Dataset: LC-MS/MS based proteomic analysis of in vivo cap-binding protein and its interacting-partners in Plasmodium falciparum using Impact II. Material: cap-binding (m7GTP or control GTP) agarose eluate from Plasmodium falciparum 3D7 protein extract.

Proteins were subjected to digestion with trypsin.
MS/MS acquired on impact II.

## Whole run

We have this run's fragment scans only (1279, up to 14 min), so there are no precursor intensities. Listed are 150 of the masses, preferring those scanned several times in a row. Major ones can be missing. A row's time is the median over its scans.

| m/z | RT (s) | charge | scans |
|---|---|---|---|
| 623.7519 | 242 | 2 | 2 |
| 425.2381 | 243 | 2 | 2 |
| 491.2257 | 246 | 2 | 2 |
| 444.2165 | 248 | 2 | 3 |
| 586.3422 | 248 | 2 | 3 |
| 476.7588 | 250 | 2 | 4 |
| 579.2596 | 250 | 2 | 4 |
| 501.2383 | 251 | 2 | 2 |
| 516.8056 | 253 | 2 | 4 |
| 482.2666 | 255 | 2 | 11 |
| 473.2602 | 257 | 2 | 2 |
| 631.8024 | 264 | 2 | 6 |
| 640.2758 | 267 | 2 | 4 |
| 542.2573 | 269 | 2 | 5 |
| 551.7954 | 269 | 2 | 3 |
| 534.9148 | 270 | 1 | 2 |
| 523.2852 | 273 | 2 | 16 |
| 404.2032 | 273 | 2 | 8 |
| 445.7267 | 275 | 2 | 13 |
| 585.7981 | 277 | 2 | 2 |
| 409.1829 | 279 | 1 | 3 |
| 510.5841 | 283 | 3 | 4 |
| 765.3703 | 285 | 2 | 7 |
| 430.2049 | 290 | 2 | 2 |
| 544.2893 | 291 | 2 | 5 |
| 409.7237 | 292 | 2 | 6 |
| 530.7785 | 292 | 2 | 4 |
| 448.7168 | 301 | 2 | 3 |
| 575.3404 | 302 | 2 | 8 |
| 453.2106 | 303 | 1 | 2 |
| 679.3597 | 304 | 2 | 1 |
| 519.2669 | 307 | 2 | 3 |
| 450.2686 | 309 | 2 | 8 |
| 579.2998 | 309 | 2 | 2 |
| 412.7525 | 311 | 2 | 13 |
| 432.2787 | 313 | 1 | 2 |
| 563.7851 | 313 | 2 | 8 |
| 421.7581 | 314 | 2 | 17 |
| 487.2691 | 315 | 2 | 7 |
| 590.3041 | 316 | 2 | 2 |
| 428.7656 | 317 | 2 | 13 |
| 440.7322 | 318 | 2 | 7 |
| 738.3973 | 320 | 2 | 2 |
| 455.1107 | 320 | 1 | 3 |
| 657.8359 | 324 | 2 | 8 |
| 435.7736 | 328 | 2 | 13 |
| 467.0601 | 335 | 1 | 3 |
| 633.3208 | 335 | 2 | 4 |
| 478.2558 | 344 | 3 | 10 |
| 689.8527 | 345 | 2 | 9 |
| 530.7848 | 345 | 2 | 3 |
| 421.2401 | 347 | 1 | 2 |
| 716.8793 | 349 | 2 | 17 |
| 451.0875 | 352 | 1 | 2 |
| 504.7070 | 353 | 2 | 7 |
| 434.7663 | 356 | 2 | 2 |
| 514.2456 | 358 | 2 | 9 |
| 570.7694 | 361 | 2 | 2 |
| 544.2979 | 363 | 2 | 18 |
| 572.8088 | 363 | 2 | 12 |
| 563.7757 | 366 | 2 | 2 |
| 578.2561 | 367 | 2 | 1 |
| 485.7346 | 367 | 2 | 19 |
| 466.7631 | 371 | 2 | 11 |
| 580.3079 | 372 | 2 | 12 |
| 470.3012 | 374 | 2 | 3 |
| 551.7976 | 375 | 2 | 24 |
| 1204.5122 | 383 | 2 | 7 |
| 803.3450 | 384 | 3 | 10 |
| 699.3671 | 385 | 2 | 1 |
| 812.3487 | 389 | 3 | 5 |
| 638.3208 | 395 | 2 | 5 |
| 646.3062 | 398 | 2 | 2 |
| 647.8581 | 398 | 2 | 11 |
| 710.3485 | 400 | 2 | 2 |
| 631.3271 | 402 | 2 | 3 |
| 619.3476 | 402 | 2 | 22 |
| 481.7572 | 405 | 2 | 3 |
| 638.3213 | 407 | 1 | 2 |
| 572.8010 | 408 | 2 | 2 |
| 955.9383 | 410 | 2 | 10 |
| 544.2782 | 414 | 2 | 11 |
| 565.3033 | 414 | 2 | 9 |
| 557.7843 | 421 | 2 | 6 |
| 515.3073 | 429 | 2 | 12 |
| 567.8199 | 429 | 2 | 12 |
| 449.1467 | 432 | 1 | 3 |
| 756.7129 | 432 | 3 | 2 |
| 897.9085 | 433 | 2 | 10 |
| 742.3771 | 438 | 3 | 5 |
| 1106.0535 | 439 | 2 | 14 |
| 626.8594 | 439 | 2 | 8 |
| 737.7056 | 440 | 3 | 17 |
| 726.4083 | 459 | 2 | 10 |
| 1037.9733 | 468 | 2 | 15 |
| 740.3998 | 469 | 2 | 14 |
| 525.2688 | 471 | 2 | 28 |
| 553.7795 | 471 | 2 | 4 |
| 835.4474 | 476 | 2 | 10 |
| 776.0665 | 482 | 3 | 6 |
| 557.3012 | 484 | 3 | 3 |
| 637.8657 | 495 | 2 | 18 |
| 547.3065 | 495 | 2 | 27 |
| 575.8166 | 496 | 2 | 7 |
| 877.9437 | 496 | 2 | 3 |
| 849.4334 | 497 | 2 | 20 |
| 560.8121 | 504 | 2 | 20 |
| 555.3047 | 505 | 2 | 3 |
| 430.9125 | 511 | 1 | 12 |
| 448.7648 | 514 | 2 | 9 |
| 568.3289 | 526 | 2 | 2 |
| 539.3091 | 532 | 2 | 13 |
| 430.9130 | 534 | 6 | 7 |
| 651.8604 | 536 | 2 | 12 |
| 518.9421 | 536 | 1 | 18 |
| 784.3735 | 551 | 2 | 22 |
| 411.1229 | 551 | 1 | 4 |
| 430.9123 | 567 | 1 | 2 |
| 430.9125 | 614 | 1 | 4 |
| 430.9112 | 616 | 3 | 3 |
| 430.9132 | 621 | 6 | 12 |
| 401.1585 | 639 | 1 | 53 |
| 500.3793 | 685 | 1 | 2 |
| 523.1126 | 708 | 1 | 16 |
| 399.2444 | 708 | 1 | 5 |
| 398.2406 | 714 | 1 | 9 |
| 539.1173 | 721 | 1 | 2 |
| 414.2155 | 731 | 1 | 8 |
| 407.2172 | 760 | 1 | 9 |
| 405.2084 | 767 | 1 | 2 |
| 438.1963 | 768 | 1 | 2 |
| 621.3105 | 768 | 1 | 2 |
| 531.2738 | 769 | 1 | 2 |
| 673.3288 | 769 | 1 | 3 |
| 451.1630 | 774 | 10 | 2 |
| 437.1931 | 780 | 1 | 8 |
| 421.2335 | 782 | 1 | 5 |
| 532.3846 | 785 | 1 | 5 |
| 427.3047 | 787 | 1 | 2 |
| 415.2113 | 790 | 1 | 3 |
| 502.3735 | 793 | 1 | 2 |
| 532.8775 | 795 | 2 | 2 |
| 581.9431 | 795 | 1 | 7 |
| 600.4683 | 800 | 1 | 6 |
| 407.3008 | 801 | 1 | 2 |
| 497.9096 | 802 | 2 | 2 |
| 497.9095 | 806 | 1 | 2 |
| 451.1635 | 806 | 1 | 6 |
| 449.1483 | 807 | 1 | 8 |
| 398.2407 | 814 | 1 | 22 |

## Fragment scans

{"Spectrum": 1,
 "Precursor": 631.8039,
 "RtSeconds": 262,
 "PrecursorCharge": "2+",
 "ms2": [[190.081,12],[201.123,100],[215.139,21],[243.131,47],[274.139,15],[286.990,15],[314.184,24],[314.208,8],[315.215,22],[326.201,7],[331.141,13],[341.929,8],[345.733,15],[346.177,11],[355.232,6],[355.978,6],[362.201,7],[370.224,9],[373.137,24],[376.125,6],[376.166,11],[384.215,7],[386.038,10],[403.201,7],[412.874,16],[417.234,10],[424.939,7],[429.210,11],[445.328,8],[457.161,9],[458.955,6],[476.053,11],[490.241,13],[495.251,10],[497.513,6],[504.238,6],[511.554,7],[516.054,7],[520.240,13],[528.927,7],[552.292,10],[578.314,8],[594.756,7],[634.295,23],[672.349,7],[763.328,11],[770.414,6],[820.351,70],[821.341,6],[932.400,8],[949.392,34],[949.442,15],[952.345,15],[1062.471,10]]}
Peak labels: 201.123 (b2+) | 314.208 (b3+) | 346.177 (y4+) | 403.201 (y5+) | 490.241 (y6+) | 634.295 (y8+) | 763.328 (y9+) | 820.351 (y10+) | 949.392 (y11+) | 1062.471 (y12+)
Candidate sequences:
1. SLLEGEGSSGGGGR	0.99
From: Keratin, type I cytoskeletal 10 (KRT10, P13645, Homo sapiens) (or a close relative), a common contaminant

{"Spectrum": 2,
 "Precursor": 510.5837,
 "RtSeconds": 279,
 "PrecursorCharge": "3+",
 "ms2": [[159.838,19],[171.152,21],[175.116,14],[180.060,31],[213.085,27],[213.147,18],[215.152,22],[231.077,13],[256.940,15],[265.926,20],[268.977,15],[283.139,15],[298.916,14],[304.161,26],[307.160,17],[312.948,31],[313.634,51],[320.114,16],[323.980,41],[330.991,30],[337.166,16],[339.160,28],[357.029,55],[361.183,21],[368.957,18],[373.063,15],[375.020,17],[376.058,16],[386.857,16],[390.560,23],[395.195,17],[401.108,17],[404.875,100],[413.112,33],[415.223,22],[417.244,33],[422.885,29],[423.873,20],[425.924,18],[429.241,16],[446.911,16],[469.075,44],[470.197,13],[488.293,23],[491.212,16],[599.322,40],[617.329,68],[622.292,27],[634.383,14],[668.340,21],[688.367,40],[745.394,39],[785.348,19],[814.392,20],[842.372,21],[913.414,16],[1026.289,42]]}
Peak labels: 175.116 (y1+) | 304.161 (y2+) | 417.244 (y3+) | 599.322 (y5-H2O+) | 617.329 (y5+) | 622.292 (b7+) | 688.367 (y6+) | 745.394 (y7+) | 785.348 (b8+) | 842.372 (b9+) | 913.414 (b10+)
Candidate sequences:
1. VGGHAAEYGAEALER	0.99
From: Hemoglobin subunit alpha (HBA, P01966, Bos taurus) (or a close relative), a common contaminant

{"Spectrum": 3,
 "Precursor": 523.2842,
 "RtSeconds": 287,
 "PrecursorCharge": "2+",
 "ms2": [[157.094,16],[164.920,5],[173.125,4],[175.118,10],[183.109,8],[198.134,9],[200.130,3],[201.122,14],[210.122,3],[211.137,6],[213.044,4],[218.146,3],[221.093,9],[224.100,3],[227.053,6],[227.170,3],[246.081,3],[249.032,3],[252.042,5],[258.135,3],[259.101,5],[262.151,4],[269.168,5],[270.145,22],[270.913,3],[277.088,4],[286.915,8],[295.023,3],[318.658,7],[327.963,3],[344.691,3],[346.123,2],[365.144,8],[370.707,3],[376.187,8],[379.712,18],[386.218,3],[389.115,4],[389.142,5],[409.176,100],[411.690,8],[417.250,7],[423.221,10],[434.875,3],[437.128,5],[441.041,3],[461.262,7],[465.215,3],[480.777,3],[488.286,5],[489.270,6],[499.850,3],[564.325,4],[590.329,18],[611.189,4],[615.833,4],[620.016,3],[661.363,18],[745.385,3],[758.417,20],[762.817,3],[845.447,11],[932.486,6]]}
Peak labels: 173.125 (a2+) | 175.118 (y1+) | 201.122 (b2+) | 262.151 (y2+) | 270.145 (b3-H2O+) | 370.707 (y7-H2O++) | 376.187 (y3+) | 379.712 (y7++) | 423.221 (y8++) | 489.270 (y4+) | 590.329 (y5+) | 661.363 (y6+) | 758.417 (y7+) | 845.447 (y8+) | 932.486 (y9+)
Candidate sequences:
1. LSSPATLNSR	0.99
From: Trypsin (P00761, Sus scrofa), a common contaminant

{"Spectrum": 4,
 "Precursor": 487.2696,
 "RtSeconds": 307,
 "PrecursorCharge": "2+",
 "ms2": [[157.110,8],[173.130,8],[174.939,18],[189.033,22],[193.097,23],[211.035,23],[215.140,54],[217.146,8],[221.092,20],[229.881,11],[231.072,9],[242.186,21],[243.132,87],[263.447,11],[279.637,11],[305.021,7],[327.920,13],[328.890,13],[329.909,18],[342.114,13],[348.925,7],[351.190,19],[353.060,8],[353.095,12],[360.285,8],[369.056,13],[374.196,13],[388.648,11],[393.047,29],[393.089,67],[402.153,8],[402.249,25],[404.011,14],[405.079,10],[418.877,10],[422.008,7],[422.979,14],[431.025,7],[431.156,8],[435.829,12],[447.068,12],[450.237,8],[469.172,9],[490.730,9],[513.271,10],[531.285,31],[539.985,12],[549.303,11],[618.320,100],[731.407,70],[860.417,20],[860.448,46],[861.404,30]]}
Peak labels: 215.140 (a2+) | 243.132 (b2+) | 402.249 (y3+) | 513.271 (y4-H2O+) | 531.285 (y4+) | 618.320 (y5+) | 731.407 (y6+) | 860.448 (y7+)
Candidate sequences:
1. IEISELNR	0.99
From: Keratin, type II cytoskeletal 1 (KRT1, P04264, Homo sapiens) (or a close relative), a common contaminant

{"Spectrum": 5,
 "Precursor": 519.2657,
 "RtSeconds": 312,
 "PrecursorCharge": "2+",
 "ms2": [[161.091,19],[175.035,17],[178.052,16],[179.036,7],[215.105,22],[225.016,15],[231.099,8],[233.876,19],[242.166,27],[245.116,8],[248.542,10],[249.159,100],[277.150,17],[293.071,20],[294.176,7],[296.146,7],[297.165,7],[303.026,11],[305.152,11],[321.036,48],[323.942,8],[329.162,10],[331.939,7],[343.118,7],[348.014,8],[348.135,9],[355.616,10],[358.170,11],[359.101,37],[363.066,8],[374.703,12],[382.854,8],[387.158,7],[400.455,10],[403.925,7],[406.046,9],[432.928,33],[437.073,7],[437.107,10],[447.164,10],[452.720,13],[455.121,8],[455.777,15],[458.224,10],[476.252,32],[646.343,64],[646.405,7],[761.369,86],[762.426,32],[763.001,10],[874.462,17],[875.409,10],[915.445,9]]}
Peak labels: 249.159 (a2+) | 277.150 (b2+) | 358.170 (y3-NH3+) | 458.224 (y4-H2O+) | 476.252 (y4+) | 646.343 (y6+) | 761.369 (y7+) | 874.462 (y8+)
Candidate sequences:
1. YLDGLTAER	0.95
From: Keratin, type II cytoskeletal 2 epidermal (KRT2, P35908, Homo sapiens) (or a close relative), a common contaminant

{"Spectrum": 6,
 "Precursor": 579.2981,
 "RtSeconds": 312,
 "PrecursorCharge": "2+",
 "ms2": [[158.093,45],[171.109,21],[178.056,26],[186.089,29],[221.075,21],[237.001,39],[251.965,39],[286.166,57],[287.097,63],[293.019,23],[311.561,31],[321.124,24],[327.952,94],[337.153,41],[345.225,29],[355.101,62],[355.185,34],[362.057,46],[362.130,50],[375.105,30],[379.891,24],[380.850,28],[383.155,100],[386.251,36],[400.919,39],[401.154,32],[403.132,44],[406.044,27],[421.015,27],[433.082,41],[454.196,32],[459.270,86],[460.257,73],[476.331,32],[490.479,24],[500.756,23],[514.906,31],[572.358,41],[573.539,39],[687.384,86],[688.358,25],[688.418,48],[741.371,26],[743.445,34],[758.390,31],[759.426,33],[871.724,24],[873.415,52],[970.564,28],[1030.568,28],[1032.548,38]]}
Peak labels: 158.093 (a2+) | 186.089 (b2+) | 345.225 (y3+) | 383.155 (b4-NH3+) | 454.196 (b5-NH3+) | 459.270 (y4+) | 572.358 (y5+) | 687.384 (y6+)
Candidate sequences:
1. QGVDADINGLR	0.99
From: Keratin, type I cytoskeletal 9 (KRT9, P35527, Homo sapiens) (or a close relative), a common contaminant

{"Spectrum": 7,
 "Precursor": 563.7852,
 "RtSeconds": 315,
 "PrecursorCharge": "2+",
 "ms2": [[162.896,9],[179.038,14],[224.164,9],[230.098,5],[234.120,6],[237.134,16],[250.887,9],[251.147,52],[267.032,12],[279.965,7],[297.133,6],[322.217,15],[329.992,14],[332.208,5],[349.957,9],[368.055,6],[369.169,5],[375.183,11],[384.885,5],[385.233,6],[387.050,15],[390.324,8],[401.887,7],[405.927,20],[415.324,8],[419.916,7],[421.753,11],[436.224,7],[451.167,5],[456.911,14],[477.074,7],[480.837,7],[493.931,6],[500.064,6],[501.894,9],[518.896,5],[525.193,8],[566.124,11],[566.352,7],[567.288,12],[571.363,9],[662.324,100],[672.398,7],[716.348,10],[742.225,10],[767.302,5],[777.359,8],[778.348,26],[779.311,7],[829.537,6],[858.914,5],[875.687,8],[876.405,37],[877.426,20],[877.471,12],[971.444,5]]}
Peak labels: 251.147 (b2+) | 322.217 (a3+) | 332.208 (b3-H2O+) | 436.224 (y3+) | 662.324 (y5+) | 777.359 (y6+) | 876.405 (y7+)
Candidate sequences:
1. LHVDPENFR	0.95
From: Hemoglobin fetal subunit beta (P02081, Bos taurus) (or a close relative), a common contaminant

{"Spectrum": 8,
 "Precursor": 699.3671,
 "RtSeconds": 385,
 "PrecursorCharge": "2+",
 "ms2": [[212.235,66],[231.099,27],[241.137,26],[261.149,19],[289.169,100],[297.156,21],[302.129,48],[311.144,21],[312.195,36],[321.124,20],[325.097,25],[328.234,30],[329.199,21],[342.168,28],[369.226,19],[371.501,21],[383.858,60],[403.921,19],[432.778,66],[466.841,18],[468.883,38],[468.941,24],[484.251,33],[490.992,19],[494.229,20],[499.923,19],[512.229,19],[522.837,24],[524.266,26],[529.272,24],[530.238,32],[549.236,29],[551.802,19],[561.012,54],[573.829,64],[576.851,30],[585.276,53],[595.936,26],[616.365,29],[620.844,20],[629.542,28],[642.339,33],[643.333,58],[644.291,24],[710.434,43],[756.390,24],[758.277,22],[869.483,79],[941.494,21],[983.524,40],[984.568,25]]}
Peak labels: 231.099 (b2+) | 512.229 (b5-NH3+) | 529.272 (y4+) | 642.339 (b6+) | 756.390 (y6+) | 869.483 (b8+) | 983.524 (y8+)
Candidate sequences:
1. TEALNLINPEQR	0.90
From: 60S ribosomal protein L13, putative (PF3D7_1004000, Q8IJZ7)

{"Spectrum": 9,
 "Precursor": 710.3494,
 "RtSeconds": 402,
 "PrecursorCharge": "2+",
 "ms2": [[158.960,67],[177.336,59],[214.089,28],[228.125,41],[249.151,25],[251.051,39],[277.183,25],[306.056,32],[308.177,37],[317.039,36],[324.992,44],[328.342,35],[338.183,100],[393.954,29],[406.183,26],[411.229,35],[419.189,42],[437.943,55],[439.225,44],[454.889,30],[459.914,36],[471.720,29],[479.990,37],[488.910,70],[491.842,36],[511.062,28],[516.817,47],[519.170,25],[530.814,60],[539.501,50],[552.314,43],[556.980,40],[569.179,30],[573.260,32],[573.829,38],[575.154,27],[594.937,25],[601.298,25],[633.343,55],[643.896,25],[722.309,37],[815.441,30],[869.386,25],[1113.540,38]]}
Peak labels: 338.183 (b3+) | 439.225 (b4+) | 552.314 (b5+) | 601.298 (y10-H2O++) | 1113.540 (b10+)
Candidate sequences:
1. SLHTLFGDELC(+57.02)K	0.90
From: Albumin (ALB, P02769, Bos taurus), a common contaminant

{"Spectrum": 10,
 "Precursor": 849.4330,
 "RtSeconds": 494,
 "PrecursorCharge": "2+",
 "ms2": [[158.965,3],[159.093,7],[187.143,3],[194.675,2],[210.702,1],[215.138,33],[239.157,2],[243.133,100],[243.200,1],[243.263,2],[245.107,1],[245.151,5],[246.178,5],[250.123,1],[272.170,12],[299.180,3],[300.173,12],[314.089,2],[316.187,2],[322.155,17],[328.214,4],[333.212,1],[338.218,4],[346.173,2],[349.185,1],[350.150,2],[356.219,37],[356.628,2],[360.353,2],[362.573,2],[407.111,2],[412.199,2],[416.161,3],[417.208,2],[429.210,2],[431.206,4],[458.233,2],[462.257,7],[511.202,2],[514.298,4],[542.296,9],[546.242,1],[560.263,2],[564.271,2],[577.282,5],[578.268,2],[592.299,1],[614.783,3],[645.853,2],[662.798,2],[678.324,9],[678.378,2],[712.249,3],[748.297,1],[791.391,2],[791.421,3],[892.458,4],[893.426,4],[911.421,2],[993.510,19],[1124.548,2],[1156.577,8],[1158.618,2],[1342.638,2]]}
Peak labels: 159.093 (imm. W) | 215.138 (a2+) | 243.133 (b2+) | 246.178 (y2+) | 316.187 (y3-NH3+) | 322.155 (int. WY-CO) | 333.212 (y3+) | 350.150 (int. WY) | 356.219 (b3+) | 429.210 (int. EIW) | 462.257 (y4+) | 514.298 (a4+) | 542.296 (b4+) | 560.263 (y5-NH3+) | 577.282 (y5+) | 678.324 (y6+) | 791.421 (y7+) | 892.458 (y8+) | 993.510 (y9+) | 1156.577 (y10+) | 1342.638 (y11+)
Candidate sequences:
1. IEIWYTTITDESVK	0.99
From: Eukaryotic translation initiation factor 4E (PF3D7_0315100, O97266)

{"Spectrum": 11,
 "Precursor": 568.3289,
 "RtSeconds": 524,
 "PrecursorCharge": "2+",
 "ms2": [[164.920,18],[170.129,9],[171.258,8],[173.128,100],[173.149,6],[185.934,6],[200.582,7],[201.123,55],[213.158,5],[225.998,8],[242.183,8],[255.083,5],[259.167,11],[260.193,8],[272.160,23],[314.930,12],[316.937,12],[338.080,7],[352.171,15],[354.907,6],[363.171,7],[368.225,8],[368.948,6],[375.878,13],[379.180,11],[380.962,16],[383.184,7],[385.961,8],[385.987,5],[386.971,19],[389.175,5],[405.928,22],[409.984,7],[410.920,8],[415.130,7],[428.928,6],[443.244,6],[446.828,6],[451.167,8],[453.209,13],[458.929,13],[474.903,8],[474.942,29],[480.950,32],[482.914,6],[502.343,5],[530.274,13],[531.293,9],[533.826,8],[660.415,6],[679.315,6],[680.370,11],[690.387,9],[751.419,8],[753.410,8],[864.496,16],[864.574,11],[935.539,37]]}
Peak labels: 173.128 (a2+) | 201.123 (b2+) | 260.193 (y2+) | 272.160 (b3+) | 680.370 (y5+) | 751.419 (y6+) | 864.496 (y7+) | 935.539 (y8+)
Candidate sequences:
1. TVAIAC(+57.02)LFIK	0.98
From: Hypoxanthine phosphoribosyltransferase (PF3D7_1012400, Q8IJS1)

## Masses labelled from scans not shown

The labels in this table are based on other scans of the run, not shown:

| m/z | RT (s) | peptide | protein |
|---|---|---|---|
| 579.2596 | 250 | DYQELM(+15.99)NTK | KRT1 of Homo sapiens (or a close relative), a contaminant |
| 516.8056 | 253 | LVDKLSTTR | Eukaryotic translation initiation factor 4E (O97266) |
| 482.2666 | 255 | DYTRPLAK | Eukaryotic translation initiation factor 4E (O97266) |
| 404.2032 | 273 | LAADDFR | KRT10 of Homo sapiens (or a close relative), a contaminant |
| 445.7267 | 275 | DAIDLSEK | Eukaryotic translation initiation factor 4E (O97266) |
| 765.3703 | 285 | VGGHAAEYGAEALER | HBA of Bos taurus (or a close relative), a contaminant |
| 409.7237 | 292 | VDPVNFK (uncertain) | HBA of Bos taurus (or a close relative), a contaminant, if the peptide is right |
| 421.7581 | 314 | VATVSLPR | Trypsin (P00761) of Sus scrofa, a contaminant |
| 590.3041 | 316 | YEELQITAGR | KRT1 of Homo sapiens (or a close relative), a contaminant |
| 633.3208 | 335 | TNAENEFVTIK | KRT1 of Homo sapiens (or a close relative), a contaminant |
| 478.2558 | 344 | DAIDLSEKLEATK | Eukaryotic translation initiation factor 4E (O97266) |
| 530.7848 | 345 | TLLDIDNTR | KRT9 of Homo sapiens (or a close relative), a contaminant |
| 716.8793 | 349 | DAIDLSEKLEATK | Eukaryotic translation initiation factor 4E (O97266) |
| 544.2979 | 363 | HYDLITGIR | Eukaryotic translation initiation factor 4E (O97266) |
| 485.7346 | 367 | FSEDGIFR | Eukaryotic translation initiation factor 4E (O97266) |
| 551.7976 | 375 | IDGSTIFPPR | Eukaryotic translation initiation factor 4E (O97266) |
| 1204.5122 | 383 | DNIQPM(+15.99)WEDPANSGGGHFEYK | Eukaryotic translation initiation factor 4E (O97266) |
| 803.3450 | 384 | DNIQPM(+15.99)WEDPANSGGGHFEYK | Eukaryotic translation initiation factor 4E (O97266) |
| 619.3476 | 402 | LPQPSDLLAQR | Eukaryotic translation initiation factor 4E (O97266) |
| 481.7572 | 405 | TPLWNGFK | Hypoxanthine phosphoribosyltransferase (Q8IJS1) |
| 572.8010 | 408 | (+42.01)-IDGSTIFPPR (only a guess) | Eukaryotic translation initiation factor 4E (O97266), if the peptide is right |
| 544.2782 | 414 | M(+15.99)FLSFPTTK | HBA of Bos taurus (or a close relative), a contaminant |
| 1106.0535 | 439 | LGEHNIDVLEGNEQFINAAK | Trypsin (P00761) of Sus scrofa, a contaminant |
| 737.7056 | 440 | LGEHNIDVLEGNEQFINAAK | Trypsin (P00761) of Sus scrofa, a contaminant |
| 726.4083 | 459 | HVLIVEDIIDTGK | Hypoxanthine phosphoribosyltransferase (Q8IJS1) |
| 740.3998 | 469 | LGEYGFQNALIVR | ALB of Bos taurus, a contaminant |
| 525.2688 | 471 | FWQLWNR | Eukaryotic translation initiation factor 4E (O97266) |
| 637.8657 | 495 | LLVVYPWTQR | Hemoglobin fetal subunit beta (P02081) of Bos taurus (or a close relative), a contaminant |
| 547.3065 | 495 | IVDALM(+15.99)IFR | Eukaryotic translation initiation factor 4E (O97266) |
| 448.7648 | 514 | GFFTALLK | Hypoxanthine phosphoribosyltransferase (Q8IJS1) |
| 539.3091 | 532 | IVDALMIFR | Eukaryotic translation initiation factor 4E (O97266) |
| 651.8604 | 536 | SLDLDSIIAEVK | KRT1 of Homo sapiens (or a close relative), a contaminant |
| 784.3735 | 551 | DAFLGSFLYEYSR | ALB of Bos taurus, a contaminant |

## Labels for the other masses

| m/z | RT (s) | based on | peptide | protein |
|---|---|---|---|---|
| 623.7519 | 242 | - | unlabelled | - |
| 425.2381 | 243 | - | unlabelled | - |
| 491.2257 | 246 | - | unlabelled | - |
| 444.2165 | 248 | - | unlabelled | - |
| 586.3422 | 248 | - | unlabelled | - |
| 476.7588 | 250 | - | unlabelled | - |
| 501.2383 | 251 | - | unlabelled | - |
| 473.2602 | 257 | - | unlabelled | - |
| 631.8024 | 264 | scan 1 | SLLEGEGSSGGGGR | KRT10 of Homo sapiens (or a close relative), a contaminant |
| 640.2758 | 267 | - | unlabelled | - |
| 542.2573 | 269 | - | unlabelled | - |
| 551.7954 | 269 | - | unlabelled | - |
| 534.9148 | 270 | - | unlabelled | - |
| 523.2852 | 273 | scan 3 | LSSPATLNSR | Trypsin (P00761) of Sus scrofa, a contaminant |
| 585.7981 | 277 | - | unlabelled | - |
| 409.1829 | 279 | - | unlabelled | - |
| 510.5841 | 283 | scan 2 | VGGHAAEYGAEALER | HBA of Bos taurus (or a close relative), a contaminant |
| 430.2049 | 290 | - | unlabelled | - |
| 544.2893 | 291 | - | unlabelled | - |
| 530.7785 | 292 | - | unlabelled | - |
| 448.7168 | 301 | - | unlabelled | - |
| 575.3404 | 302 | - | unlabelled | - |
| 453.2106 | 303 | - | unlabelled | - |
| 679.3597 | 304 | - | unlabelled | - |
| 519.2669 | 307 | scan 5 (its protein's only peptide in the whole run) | YLDGLTAER | KRT2 of Homo sapiens (or a close relative), a contaminant (rests on one peptide) |
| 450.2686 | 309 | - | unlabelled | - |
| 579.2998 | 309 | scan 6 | QGVDADINGLR | KRT9 of Homo sapiens (or a close relative), a contaminant |
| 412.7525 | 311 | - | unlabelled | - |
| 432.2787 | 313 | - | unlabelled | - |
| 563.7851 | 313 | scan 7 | LHVDPENFR | Hemoglobin fetal subunit beta (P02081) of Bos taurus (or a close relative), a contaminant |
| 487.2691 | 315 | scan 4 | IEISELNR | KRT1 of Homo sapiens (or a close relative), a contaminant |
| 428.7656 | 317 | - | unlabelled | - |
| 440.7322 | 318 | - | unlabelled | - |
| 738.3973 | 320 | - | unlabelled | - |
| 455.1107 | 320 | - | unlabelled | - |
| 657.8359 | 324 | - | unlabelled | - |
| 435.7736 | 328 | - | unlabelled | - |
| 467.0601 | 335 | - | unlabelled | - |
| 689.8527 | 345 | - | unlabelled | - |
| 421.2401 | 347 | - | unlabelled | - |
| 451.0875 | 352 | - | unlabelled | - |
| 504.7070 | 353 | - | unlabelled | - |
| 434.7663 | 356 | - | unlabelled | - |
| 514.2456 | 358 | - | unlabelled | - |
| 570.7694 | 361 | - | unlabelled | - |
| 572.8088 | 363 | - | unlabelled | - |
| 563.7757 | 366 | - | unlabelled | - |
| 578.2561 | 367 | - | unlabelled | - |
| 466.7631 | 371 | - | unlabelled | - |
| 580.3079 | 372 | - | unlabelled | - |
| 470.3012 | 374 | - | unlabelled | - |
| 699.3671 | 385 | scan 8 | TEALNLINPEQR | 60S ribosomal protein L13, putative (Q8IJZ7) |
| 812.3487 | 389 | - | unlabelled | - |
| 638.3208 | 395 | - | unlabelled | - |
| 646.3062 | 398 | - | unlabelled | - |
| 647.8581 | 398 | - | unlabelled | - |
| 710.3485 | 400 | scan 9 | SLHTLFGDELC(+57.02)K | ALB of Bos taurus, a contaminant |
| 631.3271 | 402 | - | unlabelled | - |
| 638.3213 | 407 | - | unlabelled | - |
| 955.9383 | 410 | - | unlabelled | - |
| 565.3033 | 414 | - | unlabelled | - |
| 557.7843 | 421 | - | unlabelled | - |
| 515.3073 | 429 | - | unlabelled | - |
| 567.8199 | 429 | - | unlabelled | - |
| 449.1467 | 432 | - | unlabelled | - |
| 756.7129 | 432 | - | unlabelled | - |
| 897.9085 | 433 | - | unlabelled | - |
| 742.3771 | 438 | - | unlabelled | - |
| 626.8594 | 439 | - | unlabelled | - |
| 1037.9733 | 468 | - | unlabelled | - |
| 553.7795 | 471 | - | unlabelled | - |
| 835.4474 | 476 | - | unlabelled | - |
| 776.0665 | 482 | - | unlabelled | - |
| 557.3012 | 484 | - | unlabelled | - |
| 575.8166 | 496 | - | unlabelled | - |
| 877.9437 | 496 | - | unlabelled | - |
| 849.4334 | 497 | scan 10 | IEIWYTTITDESVK | Eukaryotic translation initiation factor 4E (O97266) |
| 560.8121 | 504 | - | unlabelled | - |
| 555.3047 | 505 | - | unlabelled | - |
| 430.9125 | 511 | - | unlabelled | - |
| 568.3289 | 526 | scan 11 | TVAIAC(+57.02)LFIK | Hypoxanthine phosphoribosyltransferase (Q8IJS1) |
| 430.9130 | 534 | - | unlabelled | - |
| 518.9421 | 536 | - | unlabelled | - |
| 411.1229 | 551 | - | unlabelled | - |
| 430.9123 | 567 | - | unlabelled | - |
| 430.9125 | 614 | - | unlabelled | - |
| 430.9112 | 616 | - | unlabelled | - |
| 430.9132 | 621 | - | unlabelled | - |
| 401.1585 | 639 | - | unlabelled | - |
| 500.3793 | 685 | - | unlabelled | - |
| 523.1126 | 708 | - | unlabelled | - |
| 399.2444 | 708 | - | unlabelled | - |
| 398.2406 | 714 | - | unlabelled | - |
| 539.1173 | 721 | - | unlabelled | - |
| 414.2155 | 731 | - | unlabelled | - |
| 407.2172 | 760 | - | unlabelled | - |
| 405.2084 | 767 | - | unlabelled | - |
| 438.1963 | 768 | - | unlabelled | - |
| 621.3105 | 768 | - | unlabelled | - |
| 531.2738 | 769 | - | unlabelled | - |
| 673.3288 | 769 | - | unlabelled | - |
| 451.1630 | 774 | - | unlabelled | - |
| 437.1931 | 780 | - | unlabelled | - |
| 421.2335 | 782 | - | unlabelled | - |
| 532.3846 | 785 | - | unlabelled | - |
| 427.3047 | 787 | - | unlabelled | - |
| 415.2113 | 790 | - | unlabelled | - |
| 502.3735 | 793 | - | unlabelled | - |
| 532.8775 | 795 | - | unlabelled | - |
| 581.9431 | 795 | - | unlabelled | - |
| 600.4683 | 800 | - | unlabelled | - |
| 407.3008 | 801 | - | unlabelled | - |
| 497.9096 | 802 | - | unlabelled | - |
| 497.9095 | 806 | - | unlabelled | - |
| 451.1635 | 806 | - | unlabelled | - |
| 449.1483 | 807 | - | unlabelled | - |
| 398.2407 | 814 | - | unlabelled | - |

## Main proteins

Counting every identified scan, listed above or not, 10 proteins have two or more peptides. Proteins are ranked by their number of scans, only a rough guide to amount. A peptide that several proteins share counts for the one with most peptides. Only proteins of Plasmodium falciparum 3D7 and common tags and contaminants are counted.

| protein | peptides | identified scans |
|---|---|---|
| Eukaryotic translation initiation factor 4E (PF3D7_0315100, O97266) | 13 | 224 |
| Trypsin (P00761, Sus scrofa), a common contaminant | 4 | 60 |
| Albumin (ALB, P02769, Bos taurus), a common contaminant | 4 | 41 |
| Keratin, type II cytoskeletal 1 (KRT1, P04264, Homo sapiens), a common contaminant | 9 | 30 |
| Keratin, type I cytoskeletal 10 (KRT10, P13645, Homo sapiens), a common contaminant | 10 | 28 |
| Hemoglobin fetal subunit beta (P02081, Bos taurus), a common contaminant | 2 | 24 |
| Hemoglobin subunit alpha (HBA, P01966, Bos taurus), a common contaminant | 3 | 19 |
| Hypoxanthine phosphoribosyltransferase (PF3D7_1012400, Q8IJS1) | 4 | 16 |
| Keratin, type I cytoskeletal 9 (KRT9, P35527, Homo sapiens), a common contaminant | 4 | 9 |
| 60S ribosomal protein L13, putative (PF3D7_1004000, Q8IJZ7) | 2 | 2 |